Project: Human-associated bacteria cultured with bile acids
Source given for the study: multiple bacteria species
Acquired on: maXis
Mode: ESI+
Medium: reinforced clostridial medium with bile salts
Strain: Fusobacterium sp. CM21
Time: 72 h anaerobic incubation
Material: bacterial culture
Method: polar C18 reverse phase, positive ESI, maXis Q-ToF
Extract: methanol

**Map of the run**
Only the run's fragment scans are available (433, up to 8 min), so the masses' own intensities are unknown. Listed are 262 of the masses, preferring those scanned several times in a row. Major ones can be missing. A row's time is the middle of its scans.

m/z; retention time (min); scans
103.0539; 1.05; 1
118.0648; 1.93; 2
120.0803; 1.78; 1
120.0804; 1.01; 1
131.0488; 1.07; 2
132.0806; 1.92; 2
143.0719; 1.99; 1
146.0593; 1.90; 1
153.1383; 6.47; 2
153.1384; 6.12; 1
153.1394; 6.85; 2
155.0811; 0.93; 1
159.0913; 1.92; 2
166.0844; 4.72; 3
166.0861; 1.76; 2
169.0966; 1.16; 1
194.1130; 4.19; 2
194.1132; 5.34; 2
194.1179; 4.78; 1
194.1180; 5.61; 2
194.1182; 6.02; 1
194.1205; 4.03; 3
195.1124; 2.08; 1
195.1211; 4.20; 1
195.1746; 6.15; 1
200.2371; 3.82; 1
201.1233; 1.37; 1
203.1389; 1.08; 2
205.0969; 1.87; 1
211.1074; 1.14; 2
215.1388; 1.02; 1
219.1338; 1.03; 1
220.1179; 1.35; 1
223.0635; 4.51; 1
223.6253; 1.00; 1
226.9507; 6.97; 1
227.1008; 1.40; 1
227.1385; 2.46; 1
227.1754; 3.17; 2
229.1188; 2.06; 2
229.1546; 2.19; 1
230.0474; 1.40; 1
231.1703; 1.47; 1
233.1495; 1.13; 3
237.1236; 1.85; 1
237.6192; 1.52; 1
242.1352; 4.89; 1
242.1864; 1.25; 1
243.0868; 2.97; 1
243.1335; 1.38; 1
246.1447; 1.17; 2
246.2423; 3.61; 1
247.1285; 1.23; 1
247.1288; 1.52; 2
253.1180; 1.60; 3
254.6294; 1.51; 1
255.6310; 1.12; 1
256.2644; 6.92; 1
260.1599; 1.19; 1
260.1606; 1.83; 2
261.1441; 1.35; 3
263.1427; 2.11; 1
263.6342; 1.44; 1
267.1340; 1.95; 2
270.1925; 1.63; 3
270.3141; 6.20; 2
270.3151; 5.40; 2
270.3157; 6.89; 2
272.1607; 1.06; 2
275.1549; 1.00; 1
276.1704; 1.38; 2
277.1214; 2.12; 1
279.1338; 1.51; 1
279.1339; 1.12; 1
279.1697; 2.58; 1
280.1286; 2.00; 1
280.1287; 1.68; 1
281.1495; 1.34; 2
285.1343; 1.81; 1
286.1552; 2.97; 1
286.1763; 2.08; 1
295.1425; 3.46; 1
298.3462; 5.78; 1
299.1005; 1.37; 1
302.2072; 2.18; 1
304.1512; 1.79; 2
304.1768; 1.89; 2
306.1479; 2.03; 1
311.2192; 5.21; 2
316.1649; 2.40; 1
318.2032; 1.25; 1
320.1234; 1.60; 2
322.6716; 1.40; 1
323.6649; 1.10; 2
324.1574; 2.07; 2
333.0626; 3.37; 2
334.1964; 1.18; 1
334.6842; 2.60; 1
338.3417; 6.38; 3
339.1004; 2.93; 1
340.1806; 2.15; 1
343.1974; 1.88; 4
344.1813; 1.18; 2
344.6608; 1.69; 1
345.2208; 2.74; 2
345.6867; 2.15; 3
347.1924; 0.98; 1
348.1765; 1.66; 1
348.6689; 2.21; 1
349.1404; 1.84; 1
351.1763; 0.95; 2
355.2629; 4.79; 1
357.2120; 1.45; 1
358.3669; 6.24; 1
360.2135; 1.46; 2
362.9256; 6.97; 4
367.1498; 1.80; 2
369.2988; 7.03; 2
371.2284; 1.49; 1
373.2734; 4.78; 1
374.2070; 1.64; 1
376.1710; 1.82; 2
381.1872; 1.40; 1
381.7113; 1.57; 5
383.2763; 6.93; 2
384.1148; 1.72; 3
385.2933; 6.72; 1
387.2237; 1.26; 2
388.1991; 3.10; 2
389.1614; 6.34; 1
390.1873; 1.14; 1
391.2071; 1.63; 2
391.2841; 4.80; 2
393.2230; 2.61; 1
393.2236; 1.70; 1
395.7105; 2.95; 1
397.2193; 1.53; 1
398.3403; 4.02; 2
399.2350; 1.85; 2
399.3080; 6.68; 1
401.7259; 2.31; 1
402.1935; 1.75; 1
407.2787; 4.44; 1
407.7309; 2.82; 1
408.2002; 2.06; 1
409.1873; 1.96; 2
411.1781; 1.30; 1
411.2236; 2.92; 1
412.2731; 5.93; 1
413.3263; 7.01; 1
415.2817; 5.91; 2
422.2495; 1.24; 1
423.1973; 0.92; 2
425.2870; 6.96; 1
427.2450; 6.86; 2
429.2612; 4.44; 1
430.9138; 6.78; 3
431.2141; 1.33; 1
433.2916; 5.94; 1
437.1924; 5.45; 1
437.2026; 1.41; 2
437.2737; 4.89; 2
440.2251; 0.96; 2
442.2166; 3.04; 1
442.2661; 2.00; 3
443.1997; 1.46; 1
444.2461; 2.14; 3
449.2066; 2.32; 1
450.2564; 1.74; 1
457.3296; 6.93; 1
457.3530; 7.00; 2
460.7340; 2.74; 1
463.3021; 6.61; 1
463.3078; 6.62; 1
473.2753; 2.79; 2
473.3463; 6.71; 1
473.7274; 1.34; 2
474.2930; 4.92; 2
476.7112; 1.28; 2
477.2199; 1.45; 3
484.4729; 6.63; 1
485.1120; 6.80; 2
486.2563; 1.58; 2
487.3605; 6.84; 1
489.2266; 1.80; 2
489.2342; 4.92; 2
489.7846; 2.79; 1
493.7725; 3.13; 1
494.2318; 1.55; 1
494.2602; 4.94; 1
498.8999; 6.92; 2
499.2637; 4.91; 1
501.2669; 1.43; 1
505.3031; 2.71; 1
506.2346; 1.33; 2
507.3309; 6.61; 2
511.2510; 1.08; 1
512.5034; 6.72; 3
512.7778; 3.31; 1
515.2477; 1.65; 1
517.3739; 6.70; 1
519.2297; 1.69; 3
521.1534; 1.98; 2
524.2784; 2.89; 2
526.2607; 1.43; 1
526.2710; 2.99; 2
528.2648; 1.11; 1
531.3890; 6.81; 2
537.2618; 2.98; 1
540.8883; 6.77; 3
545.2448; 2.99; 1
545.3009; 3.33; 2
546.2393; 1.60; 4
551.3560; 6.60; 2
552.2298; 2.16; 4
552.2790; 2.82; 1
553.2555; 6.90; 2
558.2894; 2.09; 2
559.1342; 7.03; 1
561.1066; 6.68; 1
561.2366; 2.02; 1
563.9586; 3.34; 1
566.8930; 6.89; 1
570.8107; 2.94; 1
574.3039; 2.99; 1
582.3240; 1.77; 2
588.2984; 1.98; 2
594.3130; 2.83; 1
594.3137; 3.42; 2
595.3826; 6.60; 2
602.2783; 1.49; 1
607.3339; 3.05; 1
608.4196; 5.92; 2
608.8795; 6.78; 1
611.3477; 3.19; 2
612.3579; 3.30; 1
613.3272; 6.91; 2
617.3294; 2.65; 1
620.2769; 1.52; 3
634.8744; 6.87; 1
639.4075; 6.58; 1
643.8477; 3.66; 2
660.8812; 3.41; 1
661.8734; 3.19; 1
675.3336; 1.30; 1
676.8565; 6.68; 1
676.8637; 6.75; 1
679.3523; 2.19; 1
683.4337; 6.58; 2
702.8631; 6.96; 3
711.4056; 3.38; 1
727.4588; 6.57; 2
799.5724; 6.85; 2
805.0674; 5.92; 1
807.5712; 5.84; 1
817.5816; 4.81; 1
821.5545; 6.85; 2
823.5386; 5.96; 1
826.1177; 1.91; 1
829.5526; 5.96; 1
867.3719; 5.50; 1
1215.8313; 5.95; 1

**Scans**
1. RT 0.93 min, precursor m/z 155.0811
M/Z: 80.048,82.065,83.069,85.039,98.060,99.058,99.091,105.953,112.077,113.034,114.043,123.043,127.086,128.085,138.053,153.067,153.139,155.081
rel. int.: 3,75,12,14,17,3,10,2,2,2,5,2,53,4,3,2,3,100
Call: [M+H]+ of C7H10N2O2; probably Cyclo-prolylglycine, O=C1NCC(=O)N2CCCC12 or a near isomer. (p = 0.80). Likely class: Carboxylic acids and derivatives.
Annotated peaks: 155.081 C7H11N2O2+ precursor; 127.086 C6H11N2O+ (loss of CO); 98.060 C5H8NO+ (loss of C2H3NO); 85.039 C3H5N2O+ (loss of C4H6O); 82.065 C5H8N+ (loss of C2H3NO2)

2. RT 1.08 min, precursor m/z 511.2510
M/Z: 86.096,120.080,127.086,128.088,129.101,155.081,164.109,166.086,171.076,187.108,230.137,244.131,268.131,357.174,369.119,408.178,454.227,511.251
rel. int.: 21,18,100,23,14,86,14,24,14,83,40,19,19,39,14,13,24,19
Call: [M+H]+ of C22H34N6O8; a weak lead is CC(NC(=O)C1CCCN1C(=O)CNC(=O)C1CC(O)CN1C(=O)C1CCCN1C(=O)CN)C(=O)O or something close to it. (p = 0.51). Likely class: Polypeptides.
Annotated peaks: 511.251 C22H35N6O8+ precursor; 408.178 C19H26N3O7+; 357.174 C10H25N6O8+; 187.108 C8H15N2O3+; 171.076 C7H11N2O3+; 166.086 C9H12NO2+; 155.081 C7H11N2O2+; 129.101 C6H13N2O+; 127.086 C6H11N2O+; 86.096 C5H12N+
Ranked candidates for C22H34N6O8 [M+H]+: CC(NC(=O)C1CCCN1C(=O)CNC(=O)C1CC(O)CN1C(=O)C1CCCN1C(=O)CN)C(=O)O, p=0.35; something else, p=0.65

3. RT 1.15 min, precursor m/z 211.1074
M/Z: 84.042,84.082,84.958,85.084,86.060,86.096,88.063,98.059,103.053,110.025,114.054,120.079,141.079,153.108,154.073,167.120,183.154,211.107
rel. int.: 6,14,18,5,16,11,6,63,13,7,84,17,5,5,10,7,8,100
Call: [M+H]+ of C10H14N2O3; a weak lead is Cyclic-Pro-hyp, O=C1C2CC(O)CN2C(=O)C2CCCN12 or something close to it. (p = 0.60). Likely class: Carboxylic acids and derivatives.
Annotated peaks: 211.107 C10H15N2O3+ precursor; 154.073 C7H10N2O2+•; 114.054 C5H8NO2+ (loss of C5H7NO); 98.059 C5H8NO+; 86.096 C5H12N+; 86.060 C4H8NO+; 84.082 C5H10N+

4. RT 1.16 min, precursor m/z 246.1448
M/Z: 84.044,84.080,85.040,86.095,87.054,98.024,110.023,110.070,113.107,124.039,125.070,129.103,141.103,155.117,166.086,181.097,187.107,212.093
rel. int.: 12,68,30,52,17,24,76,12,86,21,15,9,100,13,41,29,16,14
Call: [M+H]+ of C10H19N3O4; a weak lead is Asn-Leu, CC(C)CC(NC(=O)C(N)CC(N)=O)C(=O)O or something close to it. (p = 0.61). Likely class: Carboxylic acids and derivatives.
Annotated peaks: 187.107 C8H15N2O3+ (loss of C2H5NO); 181.097 C9H13N2O2+; 166.086 C9H12NO2+; 155.117 C8H15N2O+ (loss of C2H5NO3); 141.103 C7H13N2O+; 129.103 C6H13N2O+; 124.039 C6H6NO2+; 113.107 C6H13N2+; 110.070 C5H8N3+; 110.023 C5H4NO2+; 98.024 C4H4NO2+; 87.054 C3H7N2O+; 85.040 C3H5N2O+; 84.080 C5H10N+; 84.044 C4H6NO+

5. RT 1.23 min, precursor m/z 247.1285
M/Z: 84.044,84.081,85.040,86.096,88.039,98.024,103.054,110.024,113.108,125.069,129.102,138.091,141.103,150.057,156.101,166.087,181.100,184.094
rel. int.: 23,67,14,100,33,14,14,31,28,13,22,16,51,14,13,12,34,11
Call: [M+H]+ of C10H18N2O5; a weak lead is aspartylleucine, CC(C)CC(NC(=O)C(N)CC(=O)O)C(=O)O or something close to it. (p = 0.57). Likely class: Carboxylic acids and derivatives.
Annotated peaks: 156.101 C8H14NO2+ (loss of C2H5NO3); 138.091 C8H12NO+; 129.102 C6H13N2O+; 113.108 C6H13N2+; 110.024 C5H4NO2+; 103.054 C8H7+; 98.024 C4H4NO2+; 88.039 C3H6NO2+; 86.096 C5H12N+; 85.040 C3H5N2O+; 84.081 C5H10N+; 84.044 C4H6NO+

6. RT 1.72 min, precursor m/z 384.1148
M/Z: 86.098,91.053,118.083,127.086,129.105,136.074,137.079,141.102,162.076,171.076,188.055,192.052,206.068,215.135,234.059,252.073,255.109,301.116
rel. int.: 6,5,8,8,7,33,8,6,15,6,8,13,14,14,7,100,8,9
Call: [M+H]+ of C14H17N5O8, probably S-N6-succinyladenosine, O=C(O)CC(Nc1ncnc2c1ncn2C1OC(CO)C(O)C1O)C(=O)O. (p = 0.89).
Annotated peaks: 255.109 C10H15N4O4+; 252.073 C9H10N5O4+; 206.068 C8H8N5O2+; 192.052 C7H6N5O2+; 188.055 C7H10NO5+; 171.076 C7H11N2O3+; 162.076 C6H12NO4+; 141.102 C7H13N2O+; 136.074 C6H8N4+•; 127.086 C6H11N2O+; 91.053 C7H7+
Ranked candidates for C14H17N5O8 [M+H]+: S-N6-succinyladenosine, O=C(O)CC(Nc1ncnc2c1ncn2C1OC(CO)C(O)C1O)C(=O)O, p=0.89; something else, p=0.11

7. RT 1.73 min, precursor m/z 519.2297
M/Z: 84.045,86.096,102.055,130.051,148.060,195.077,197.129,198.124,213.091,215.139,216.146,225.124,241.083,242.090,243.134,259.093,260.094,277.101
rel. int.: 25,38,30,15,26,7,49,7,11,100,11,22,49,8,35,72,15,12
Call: Likely formula C21H34N4O11 ([M+H]+, ion C21H35N4O11+). (p = 0.98). Likely class: Polypeptides.
Annotated peaks: 259.093 C10H15N2O6+; 243.134 C11H19N2O4+; 241.083 C10H13N2O5+; 225.124 C11H17N2O3+; 215.139 C10H19N2O3+; 213.091 C14H13O2+; 198.124 C9H16N3O2+; 197.129 C10H17N2O2+; 195.077 C9H11N2O3+; 148.060 C5H10NO4+; 102.055 C4H8NO2+; 86.096 C5H12N+; 84.045 C4H6NO+
Ranked candidates for C21H34N4O11 [M+H]+: CC(C)CC(NC(=O)C(N)CCC(=O)O)C(=O)NC(CCC(=O)O)C(=O)NC(CCC(=O)O)C(=O)O (in silico), p=0.15; something else, p=0.85

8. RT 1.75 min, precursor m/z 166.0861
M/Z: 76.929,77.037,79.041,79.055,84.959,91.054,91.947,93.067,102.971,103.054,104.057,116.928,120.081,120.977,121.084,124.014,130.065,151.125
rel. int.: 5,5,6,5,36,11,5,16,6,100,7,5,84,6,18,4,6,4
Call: [M+H]+ of C9H11NO2, probably Phenylalanine, NC(Cc1ccccc1)C(=O)O. (p = 0.88). Likely class: Carboxylic acids and derivatives.
Annotated peaks: 130.065 C9H8N+ (loss of 2 H2O); 120.081 C8H10N+ phenylalanine immonium; 103.054 C8H7+ (loss of CH5NO2); 91.054 C7H7+ benzyl/tropylium; 79.055 C6H7+ (loss of C3H5NO2)
Ranked candidates for C9H11NO2 [M+H]+: Phenylalanine, NC(Cc1ccccc1)C(=O)O, p=0.88; something else, p=0.12

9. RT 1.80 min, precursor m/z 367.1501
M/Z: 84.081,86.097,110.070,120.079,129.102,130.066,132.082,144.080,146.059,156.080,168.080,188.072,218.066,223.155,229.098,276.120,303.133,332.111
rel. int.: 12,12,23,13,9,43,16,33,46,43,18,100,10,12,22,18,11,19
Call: Tentatively 1-beta-D-Glucopyranosyl-L-tryptophan, NC(Cc1cn(C2OC(CO)C(O)C(O)C2O)c2ccccc12)C(=O)O (C17H22N2O7, [M+H]+). (p = 0.68). Likely class: Nucleoside and nucleotide analogues.
Annotated peaks: 332.111 C17H18NO6+ (loss of H2O + NH3); 303.133 C16H19N2O4+ (loss of CH2O2 + H2O); 229.098 C13H13N2O2+; 218.066 C8H12NO6+; 168.080 C12H10N+; 156.080 C11H10N+; 144.080 C10H10N+; 130.066 C9H8N+; 129.102 C6H13N2O+; 84.081 C5H10N+
Ranked candidates for C17H22N2O7 [M+H]+: 1-beta-D-Glucopyranosyl-L-tryptophan, NC(Cc1cn(C2OC(CO)C(O)C(O)C2O)c2ccccc12)C(=O)O, p=0.68; Tryptophan 2-C-mannoside, NC(Cc1c(C2OC(CO)C(O)C(O)C2O)[nH]c2ccccc12)C(=O)O, p=0.09; something else, p=0.23

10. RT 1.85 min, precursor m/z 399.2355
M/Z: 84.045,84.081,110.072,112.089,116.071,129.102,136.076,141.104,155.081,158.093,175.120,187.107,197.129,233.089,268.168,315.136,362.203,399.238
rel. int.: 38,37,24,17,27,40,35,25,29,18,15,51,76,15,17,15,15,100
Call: [M+H]+ of C17H30N6O5; a weak lead is Pyroglutamylisoleucylarginine, CCC(C)C(NC(=O)C1CCC(=O)N1)C(=O)NC(CCCN=C(N)N)C(=O)O or something close to it. This scan alone may not settle the call. (p = 0.54).
Annotated peaks: 399.238 C17H31N6O5+ precursor; 233.089 C7H13N4O5+; 197.129 C10H17N2O2+; 187.107 C8H15N2O3+; 175.120 C6H15N4O2+; 158.093 C6H12N3O2+; 155.081 C7H11N2O2+; 136.076 C8H10NO+; 129.102 C6H13N2O+; 116.071 C5H10NO2+; 84.081 C5H10N+; 84.045 C4H6NO+
Ranked candidates for C17H30N6O5 [M+H]+: Pyroglutamylisoleucylarginine, CCC(C)C(NC(=O)C1CCC(=O)N1)C(=O)NC(CCCN=C(N)N)C(=O)O, p=0.11; CC(C)CC(NC(=O)C1CCC(=O)N1)C(=O)NC(CCCN=C(N)N)C(=O)O, p=0.06; something else, p=0.83

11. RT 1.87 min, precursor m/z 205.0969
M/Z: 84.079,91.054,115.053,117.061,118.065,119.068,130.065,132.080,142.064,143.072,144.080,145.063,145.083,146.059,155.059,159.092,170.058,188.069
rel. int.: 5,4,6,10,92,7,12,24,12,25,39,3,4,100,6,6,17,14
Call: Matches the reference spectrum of Tryptophan. Formula C11H12N2O2, ion [M+H]+, structure NC(Cc1c[nH]c2ccccc12)C(=O)O. Class: Organoheterocyclic compounds > Indoles and derivatives.
Annotated peaks: 159.092 C10H11N2+ tryptophan immonium; 146.059 C9H8NO+ (loss of C2H5NO); 144.080 C10H10N+ (loss of CH3NO2); 143.072 C10H9N+•; 132.080 C9H10N+ (loss of C2H3NO2); 130.065 C9H8N+ indolylmethyl (quinolinium); 118.065 C8H8N+ (loss of C3H5NO2); 115.053 C9H7+ (loss of C2H6N2O2); 91.054 C7H7+

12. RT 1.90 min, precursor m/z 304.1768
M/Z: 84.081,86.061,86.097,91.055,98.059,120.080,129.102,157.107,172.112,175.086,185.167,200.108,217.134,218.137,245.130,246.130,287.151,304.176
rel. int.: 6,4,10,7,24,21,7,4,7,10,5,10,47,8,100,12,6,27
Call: [M+H]+ of C15H21N5O2; probably N=C(N)NCCCC1NC(=O)C(Cc2ccccc2)NC1=O or a near isomer. (p = 0.73). Likely class: Carboxylic acids and derivatives.
Annotated peaks: 304.176 C15H22N5O2+ precursor; 287.151 C15H19N4O2+ (loss of NH3); 245.130 C14H17N2O2+ (loss of CH5N3); 217.134 C13H17N2O+ (loss of C2H5N3O); 200.108 C13H14NO+; 175.086 C10H11N2O+; 172.112 C12H14N+; 129.102 C6H13N2O+; 120.080 C8H10N+; 98.059 C5H8NO+; 91.055 C7H7+; 86.097 C5H12N+; 84.081 C5H10N+

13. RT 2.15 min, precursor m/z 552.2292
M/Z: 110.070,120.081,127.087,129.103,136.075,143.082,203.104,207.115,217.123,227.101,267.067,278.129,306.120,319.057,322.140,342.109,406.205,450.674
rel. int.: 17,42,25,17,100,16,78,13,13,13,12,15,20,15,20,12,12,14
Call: Likely formula C24H33N5O10 ([M+H]+, ion C24H34N5O10+). (p = 0.89). Likely class: Polypeptides. This scan alone may not settle the call.
Annotated peaks: 342.109 C17H16N3O5+; 322.140 C15H20N3O5+; 319.057 C14H11N2O7+; 278.129 C17H16N3O+; 217.123 C14H17O2+; 203.104 C8H15N2O4+; 143.082 C6H11N2O2+; 136.075 C8H10NO+; 129.103 C6H13N2O+; 127.087 C6H11N2O+; 120.081 C8H10N+
Ranked candidates for C24H33N5O10 [M+H]+: CC(NC(=O)C(N)CC(=O)O)C(=O)NC(Cc1ccc(O)cc1)C(=O)N1CCCC1C(=O)NC(CO)C(=O)O, p=0.44; something else, p=0.56

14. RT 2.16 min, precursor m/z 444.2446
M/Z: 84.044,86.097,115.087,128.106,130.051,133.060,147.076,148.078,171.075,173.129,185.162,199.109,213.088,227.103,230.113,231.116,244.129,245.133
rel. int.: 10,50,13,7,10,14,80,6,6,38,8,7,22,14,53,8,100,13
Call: Likely formula C19H33N5O7 ([M+H]+, ion C19H34N5O7+). (p = 0.93).
Annotated peaks: 244.129 C10H18N3O4+; 230.113 C9H16N3O4+; 227.103 C10H15N2O4+; 213.088 C12H11N3O+•; 199.109 C9H15N2O3+; 173.129 C8H17N2O2+; 147.076 C5H11N2O3+; 133.060 C4H9N2O3+; 128.106 C7H14NO+; 115.087 C5H11N2O+; 86.097 C5H12N+; 84.044 C4H6NO+

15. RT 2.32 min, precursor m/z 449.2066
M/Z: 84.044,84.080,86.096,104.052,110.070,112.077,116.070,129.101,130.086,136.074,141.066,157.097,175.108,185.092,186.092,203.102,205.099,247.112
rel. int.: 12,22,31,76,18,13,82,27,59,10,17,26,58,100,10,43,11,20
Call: [M+H]+ of C18H32N4O7S; a weak lead is CSCCC(NC(=O)C(NC(=O)C(N)C(C)O)C(C)O)C(=O)N1CCCC1C(=O)O or something close to it. (p = 0.56). Likely class: Carboxylic acids and derivatives.
Annotated peaks: 247.112 C10H19N2O3S+; 205.099 C8H17N2O2S+; 203.102 C8H15N2O4+; 186.092 C12H12NO+; 185.092 C8H13N2O3+; 175.108 C7H15N2O3+; 157.097 C7H13N2O2+; 141.066 C6H9N2O2+; 130.086 C6H12NO2+; 116.070 C5H10NO2+; 112.077 C6H10NO+; 110.070 C5H8N3+; 104.052 C4H10NS+; 86.096 C5H12N+; 84.080 C5H10N+; 84.044 C4H6NO+

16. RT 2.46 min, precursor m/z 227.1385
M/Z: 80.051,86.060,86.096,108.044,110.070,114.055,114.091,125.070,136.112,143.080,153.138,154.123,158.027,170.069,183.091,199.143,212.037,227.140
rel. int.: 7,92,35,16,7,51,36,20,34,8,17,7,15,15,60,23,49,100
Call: [M+H]+ of C11H18N2O3; probably cyclo(L-Leu-L-4-Hyp), CC(C)CC1NC(=O)C2CC(O)CN2C1=O or a near isomer. (p = 0.82). Likely class: Carboxylic acids and derivatives.
Annotated peaks: 227.140 C11H19N2O3+ precursor; 199.143 C10H19N2O2+ (loss of CO); 170.069 C7H10N2O3+•; 154.123 C9H16NO+ (loss of C2H3NO2); 153.138 C9H17N2+ (loss of C2H2O3); 136.112 C9H14N+ (loss of C2H5NO3); 125.070 C6H9N2O+; 114.091 C6H12NO+; 114.055 C5H8NO2+; 108.044 C6H6NO+; 86.096 C5H12N+; 86.060 C4H8NO+
Ranked candidates for C11H18N2O3 [M+H]+: cyclo(L-Leu-L-4-Hyp), CC(C)CC1NC(=O)C2CC(O)CN2C1=O, p=0.26; CC(C)CC1NC(=O)C2C(O)CCN2C1=O, p=0.13; CCC(C)C1NC(=O)C2CC(O)CN2C1=O, p=0.05; something else, p=0.56

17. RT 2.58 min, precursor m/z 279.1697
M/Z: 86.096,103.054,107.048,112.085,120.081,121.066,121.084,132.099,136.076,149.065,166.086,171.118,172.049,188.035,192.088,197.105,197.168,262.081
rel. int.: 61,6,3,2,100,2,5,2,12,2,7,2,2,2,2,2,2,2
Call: [M+H]+ of C15H22N2O3; a weak lead is H-Phe-Leu-OH, CC(C)CC(NC(=O)C(N)Cc1ccccc1)C(=O)O or something close to it. (p = 0.53). Likely class: Carboxylic acids and derivatives.
Annotated peaks: 166.086 C9H12NO2+; 136.076 C8H10NO+; 120.081 C8H10N+; 103.054 C8H7+; 86.096 C5H12N+

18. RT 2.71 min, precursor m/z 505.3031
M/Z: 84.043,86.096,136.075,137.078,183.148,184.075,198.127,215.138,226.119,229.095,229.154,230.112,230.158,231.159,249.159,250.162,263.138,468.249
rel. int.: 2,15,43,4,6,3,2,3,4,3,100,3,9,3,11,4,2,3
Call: [M+H]+ of C26H40N4O6; a weak lead is CCC(C)C(NC(=O)C1CCCN1C(=O)C(NC(=O)C(N)Cc1ccc(O)cc1)C(C)CC)C(=O)O or something close to it. (p = 0.53).
Annotated peaks: 249.159 C14H21N2O2+; 229.154 C11H21N2O3+; 226.119 C10H16N3O3+; 183.148 C10H19N2O+; 136.075 C8H10NO+; 86.096 C5H12N+
Ranked candidates for C26H40N4O6 [M+H]+: CCC(C)C(NC(=O)C1CCCN1C(=O)C(NC(=O)C(N)Cc1ccc(O)cc1)C(C)CC)C(=O)O, p=0.38; CCC(C)C(NC(=O)C1CCCN1C(=O)C(CC(C)C)NC(=O)C(N)Cc1ccc(O)cc1)C(=O)O (in silico), p=0.03; CCC(C)C(NC(=O)C(N)Cc1ccc(O)cc1)C(=O)N1CCCC1C(=O)NC(CC(C)C)C(=O)O (in silico), p=0.03; something else, p=0.56

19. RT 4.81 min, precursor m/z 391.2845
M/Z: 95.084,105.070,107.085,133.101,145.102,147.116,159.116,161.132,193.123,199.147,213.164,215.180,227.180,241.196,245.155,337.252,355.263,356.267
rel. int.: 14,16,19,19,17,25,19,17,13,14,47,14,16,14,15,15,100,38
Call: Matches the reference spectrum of cholic acid. Formula C24H40O5, ion [M+H-H2O]+, structure CC(CCC(=O)O)C1CCC2C3C(O)CC4CC(O)CCC4(C)C3CC(O)C12C. The isomer CC(CCC(=O)O)C1CCC2(O)C3C(O)CC4CC(O)CCC4(C)C3CCC12C fits about as well. (Lipids and lipid-like molecules > Steroids and steroid derivatives).
Annotated peaks: 355.263 C24H35O2+ (loss of 2 H2O); 337.252 C24H33O+ (loss of 3 H2O); 245.155 C16H21O2+; 241.196 C18H25+; 227.180 C17H23+; 215.180 C16H23+; 213.164 C16H21+; 193.123 C12H17O2+; 161.132 C12H17+; 147.116 C11H15+; 145.102 C11H13+; 133.101 C10H13+; 107.085 C8H11+; 105.070 C8H9+

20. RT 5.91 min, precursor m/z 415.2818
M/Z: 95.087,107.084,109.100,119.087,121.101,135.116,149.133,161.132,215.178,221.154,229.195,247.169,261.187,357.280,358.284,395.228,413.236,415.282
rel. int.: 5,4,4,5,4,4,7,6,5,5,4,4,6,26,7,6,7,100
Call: Level 3: C24H40O4 | [M+Na]+ | ChenoDeoxyCholic acid or isomer | C1CC2(C)C(C(C)CCC(=O)O)CCC2C2C(O)CC3CC(O)CCC3(C)C12 Could also be Deoxycholic acid (CC(CCC(=O)O)C1CCC2C3CCC4CC(O)CCC4(C)C3CC(O)C12C). Compound class: Lipids and lipid-like molecules / Steroids and steroid derivatives.
Annotated peaks: 415.282 C24H40NaO4+ precursor; 357.280 C24H37O2+; 247.169 C16H23O2+; 229.195 C17H25+; 221.154 C14H21O2+; 161.132 C12H17+; 149.133 C11H17+; 135.116 C10H15+; 121.101 C9H13+; 109.100 C8H13+

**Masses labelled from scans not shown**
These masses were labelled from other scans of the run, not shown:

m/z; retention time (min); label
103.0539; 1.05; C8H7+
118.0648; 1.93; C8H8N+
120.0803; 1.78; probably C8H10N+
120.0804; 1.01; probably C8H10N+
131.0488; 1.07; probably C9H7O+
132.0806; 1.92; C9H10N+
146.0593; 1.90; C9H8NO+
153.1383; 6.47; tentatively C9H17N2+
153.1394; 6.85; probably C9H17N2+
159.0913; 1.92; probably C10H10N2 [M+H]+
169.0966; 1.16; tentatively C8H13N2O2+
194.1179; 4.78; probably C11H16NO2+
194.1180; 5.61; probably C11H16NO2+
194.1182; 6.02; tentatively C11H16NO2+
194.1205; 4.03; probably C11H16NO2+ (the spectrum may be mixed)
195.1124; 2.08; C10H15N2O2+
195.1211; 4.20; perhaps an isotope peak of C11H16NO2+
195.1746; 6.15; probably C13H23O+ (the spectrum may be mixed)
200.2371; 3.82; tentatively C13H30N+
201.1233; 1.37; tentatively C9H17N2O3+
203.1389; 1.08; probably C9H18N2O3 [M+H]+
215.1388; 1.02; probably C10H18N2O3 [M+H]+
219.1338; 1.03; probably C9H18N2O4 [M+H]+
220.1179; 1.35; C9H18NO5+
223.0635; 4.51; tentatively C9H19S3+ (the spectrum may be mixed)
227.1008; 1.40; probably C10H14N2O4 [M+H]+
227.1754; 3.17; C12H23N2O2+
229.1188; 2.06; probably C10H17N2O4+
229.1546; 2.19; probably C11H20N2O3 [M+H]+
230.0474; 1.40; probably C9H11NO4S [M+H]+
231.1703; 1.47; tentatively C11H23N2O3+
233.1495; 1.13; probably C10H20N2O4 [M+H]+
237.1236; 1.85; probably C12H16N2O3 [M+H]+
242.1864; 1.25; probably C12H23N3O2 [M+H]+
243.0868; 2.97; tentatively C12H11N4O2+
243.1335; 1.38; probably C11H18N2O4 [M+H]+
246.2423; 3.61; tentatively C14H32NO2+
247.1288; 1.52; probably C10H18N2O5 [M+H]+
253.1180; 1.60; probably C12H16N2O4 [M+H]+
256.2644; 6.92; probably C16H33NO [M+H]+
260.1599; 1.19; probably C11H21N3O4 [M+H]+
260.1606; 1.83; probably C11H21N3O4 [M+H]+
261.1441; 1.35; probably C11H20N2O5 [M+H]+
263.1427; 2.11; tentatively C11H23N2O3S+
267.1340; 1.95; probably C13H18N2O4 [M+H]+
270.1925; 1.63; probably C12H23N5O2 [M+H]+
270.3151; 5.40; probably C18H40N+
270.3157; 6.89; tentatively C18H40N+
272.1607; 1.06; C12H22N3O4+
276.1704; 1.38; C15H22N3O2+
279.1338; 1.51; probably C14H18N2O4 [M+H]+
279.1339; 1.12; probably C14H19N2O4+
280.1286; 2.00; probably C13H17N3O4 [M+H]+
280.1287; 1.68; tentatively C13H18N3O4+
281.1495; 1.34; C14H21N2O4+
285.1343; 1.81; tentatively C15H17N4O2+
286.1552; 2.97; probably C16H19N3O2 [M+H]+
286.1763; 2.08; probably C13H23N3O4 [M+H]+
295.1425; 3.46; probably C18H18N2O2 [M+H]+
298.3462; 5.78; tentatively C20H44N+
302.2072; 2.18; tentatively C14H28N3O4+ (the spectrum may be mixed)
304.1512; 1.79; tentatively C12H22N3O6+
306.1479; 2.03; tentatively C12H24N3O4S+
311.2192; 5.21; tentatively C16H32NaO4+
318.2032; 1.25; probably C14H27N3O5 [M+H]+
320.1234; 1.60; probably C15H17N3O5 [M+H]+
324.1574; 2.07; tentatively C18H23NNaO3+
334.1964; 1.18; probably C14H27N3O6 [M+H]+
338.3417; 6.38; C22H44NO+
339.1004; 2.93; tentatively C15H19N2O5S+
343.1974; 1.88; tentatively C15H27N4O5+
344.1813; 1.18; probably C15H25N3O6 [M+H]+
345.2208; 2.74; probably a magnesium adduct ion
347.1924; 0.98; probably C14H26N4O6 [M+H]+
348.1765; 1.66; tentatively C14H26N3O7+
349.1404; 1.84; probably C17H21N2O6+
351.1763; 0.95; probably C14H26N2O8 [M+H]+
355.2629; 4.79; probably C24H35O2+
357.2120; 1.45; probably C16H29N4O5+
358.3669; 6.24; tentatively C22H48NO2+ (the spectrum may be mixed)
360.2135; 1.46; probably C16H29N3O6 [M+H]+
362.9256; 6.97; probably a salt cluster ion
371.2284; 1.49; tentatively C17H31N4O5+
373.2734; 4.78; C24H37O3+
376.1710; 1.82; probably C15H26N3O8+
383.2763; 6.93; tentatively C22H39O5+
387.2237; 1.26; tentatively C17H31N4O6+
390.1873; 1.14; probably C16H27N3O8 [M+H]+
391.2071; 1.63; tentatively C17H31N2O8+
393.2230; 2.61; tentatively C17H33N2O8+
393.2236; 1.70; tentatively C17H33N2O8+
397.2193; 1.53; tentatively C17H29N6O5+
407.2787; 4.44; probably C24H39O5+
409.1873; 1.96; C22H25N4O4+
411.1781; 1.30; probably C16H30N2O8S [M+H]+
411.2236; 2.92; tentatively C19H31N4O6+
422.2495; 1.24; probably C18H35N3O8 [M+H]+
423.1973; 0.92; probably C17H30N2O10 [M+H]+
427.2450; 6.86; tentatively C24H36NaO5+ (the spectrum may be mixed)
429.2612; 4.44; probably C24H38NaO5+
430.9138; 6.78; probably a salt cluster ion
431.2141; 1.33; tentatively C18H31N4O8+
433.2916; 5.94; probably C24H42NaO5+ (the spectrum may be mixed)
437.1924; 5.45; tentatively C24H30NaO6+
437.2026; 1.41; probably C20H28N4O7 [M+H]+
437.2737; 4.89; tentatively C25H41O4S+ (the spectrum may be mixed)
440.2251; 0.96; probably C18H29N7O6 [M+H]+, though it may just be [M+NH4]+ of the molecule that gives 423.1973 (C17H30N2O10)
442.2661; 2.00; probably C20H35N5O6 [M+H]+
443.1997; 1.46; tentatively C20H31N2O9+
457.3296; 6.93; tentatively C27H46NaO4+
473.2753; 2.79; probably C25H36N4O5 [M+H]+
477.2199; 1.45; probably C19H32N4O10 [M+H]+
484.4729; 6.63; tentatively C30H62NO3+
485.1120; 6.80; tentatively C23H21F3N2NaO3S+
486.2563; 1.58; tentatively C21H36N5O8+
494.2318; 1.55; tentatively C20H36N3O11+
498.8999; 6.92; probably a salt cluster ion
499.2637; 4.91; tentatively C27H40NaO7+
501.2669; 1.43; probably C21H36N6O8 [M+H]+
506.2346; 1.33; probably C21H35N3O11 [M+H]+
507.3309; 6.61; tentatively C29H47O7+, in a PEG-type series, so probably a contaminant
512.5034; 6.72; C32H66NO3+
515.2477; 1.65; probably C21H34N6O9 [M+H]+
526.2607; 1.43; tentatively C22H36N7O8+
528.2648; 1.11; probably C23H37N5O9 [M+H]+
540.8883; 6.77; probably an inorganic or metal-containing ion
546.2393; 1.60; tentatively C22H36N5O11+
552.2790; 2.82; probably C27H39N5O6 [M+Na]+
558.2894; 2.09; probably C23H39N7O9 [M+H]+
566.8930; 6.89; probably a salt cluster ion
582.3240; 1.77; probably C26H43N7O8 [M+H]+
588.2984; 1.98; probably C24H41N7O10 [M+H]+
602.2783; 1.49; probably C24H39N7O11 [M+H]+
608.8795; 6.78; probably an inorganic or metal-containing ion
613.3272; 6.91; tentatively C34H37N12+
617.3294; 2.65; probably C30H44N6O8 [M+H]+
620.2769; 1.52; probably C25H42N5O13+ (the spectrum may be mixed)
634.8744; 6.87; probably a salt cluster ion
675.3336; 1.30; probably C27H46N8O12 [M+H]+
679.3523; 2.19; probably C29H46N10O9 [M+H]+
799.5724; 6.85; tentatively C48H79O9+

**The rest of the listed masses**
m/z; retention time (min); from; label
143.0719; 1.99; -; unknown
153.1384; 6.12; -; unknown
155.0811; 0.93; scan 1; likely Cyclo-prolylglycine or an isomer, C7H10N2O2 [M+H]+
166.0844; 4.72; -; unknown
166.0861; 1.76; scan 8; likely Phenylalanine, C9H11NO2 [M+H]+
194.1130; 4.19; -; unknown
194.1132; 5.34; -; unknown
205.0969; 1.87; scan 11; putatively Tryptophan, C11H12N2O2 [M+H]+
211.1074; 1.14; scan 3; tentatively Cyclic-Pro-hyp or an isomer, C10H14N2O3 [M+H]+
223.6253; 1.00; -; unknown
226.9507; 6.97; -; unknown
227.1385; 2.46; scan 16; likely cyclo(L-Leu-L-4-Hyp) or an isomer, C11H18N2O3 [M+H]+
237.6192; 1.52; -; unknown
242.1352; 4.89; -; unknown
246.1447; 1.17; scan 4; tentatively Asn-Leu or an isomer, C10H19N3O4 [M+H]+
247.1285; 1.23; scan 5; tentatively aspartylleucine or an isomer, C10H18N2O5 [M+H]+
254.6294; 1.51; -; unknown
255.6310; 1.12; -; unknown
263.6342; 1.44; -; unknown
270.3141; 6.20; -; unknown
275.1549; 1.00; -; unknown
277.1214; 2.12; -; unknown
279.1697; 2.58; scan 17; tentatively H-Phe-Leu-OH or an isomer, C15H22N2O3 [M+H]+
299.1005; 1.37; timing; probably [M+K]+ of the molecule that gives 261.1441 (C11H20N2O5)
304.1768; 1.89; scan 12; likely N=C(N)NCCCC1NC(=O)C(Cc2ccccc2)NC1=O or an isomer, C15H21N5O2 [M+H]+
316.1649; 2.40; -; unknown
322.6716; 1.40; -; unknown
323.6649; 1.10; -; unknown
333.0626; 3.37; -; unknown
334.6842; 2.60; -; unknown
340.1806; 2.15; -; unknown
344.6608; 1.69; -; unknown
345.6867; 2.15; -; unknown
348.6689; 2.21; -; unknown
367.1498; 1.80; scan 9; tentatively 1-beta-D-Glucopyranosyl-L-tryptophan, C17H22N2O7 [M+H]+
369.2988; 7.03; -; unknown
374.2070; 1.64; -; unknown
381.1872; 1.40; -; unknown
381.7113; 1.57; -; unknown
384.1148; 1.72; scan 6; likely S-N6-succinyladenosine, C14H17N5O8 [M+H]+
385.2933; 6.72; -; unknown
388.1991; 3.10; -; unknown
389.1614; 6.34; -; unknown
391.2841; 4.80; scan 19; putatively cholic acid or an isomer, C24H40O5 [M+H-H2O]+
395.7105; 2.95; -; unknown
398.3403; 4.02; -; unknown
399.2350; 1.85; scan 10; tentatively Pyroglutamylisoleucylarginine or an isomer, C17H30N6O5 [M+H]+
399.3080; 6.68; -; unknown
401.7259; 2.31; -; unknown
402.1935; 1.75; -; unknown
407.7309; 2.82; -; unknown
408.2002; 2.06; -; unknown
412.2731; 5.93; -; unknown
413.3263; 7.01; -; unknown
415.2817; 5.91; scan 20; tentatively ChenoDeoxyCholic acid or an isomer, C24H40O4 [M+Na]+
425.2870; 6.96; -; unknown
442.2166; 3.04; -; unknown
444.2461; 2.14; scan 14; probably C19H33N5O7 [M+H]+
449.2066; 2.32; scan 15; tentatively CSCCC(NC(=O)C(NC(=O)C(N)C(C)O)C(C)O)C(=O)N1CCCC1C(=O)O or an isomer, C18H32N4O7S [M+H]+
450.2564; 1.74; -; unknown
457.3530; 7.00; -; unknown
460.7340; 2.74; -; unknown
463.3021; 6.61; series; probably a PEG-type polymer or detergent, in a series 44.026 Da apart in neutral mass
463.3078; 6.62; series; probably a PEG-type polymer or detergent, in a series 44.026 Da apart in neutral mass
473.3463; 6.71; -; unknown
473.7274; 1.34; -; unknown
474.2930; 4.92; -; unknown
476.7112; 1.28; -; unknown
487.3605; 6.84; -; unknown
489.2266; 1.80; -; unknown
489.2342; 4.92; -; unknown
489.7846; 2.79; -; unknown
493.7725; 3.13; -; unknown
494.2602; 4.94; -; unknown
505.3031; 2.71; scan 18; tentatively CCC(C)C(NC(=O)C1CCCN1C(=O)C(NC(=O)C(N)Cc1ccc(O)cc1)C(C)CC)C(=O)O or an isomer, C26H40N4O6 [M+H]+
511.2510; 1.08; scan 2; tentatively CC(NC(=O)C1CCCN1C(=O)CNC(=O)C1CC(O)CN1C(=O)C1CCCN1C(=O)CN)C(=O)O or an isomer, C22H34N6O8 [M+H]+
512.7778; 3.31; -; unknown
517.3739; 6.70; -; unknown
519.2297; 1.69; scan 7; probably C21H34N4O11 [M+H]+
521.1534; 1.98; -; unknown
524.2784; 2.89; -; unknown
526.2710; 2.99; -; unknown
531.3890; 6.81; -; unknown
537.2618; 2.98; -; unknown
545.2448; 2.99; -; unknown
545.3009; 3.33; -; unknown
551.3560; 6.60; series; probably a PEG-type polymer or detergent, in a series 44.026 Da apart in neutral mass
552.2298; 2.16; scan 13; probably C24H33N5O10 [M+H]+
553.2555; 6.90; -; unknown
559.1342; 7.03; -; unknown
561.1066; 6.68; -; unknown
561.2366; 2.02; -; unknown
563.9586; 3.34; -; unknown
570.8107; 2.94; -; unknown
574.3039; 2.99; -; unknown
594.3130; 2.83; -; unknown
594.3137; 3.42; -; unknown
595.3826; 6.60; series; probably a PEG-type polymer or detergent, in a series 44.026 Da apart in neutral mass
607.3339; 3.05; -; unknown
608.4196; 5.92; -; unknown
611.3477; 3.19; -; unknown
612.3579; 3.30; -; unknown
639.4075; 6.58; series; probably a PEG-type polymer or detergent, in a series 44.026 Da apart in neutral mass
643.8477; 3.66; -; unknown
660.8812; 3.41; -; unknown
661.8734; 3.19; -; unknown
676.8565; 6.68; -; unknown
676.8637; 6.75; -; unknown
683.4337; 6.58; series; probably a PEG-type polymer or detergent, in a series 44.026 Da apart in neutral mass
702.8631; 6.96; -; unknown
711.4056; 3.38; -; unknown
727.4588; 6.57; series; probably a PEG-type polymer or detergent, in a series 44.026 Da apart in neutral mass
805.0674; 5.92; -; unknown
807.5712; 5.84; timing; probably [2M+Na]+ of the molecule that gives 415.2817 (tentatively ChenoDeoxyCholic acid or an isomer)
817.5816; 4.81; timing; probably [2M+H]+ of the molecule that gives 391.2841 (putatively cholic acid or an isomer)
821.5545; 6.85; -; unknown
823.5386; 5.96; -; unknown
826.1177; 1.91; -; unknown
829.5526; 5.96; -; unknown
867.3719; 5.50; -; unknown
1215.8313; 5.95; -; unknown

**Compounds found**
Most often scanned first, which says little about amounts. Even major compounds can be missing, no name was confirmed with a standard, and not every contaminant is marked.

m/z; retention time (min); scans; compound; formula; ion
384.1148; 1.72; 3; likely S-N6-succinyladenosine; C14H17N5O8; [M+H]+
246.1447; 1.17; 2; tentatively Asn-Leu or an isomer; C10H19N3O4; [M+H]+
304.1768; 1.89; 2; likely N=C(N)NCCCC1NC(=O)C(Cc2ccccc2)NC1=O or an isomer; C15H21N5O2; [M+H]+
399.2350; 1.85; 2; tentatively Pyroglutamylisoleucylarginine or an isomer; C17H30N6O5; [M+H]+
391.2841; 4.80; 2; putatively cholic acid or an isomer; C24H40O5; [M+H-H2O]+
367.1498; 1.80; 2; tentatively 1-beta-D-Glucopyranosyl-L-tryptophan; C17H22N2O7; [M+H]+
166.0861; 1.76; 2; likely Phenylalanine; C9H11NO2; [M+H]+
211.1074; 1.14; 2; tentatively Cyclic-Pro-hyp or an isomer; C10H14N2O3; [M+H]+
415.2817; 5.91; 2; tentatively ChenoDeoxyCholic acid or an isomer; C24H40O4; [M+Na]+
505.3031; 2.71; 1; tentatively CCC(C)C(NC(=O)C1CCCN1C(=O)C(NC(=O)C(N)Cc1ccc(O)cc1)C(C)CC)C(=O)O or an isomer; C26H40N4O6; [M+H]+
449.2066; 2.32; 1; tentatively CSCCC(NC(=O)C(NC(=O)C(N)C(C)O)C(C)O)C(=O)N1CCCC1C(=O)O or an isomer; C18H32N4O7S; [M+H]+
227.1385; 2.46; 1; likely cyclo(L-Leu-L-4-Hyp) or an isomer; C11H18N2O3; [M+H]+
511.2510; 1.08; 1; tentatively CC(NC(=O)C1CCCN1C(=O)CNC(=O)C1CC(O)CN1C(=O)C1CCCN1C(=O)CN)C(=O)O or an isomer; C22H34N6O8; [M+H]+
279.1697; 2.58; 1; tentatively H-Phe-Leu-OH or an isomer; C15H22N2O3; [M+H]+
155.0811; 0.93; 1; likely Cyclo-prolylglycine or an isomer; C7H10N2O2; [M+H]+
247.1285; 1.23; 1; tentatively aspartylleucine or an isomer; C10H18N2O5; [M+H]+
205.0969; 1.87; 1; putatively Tryptophan; C11H12N2O2; [M+H]+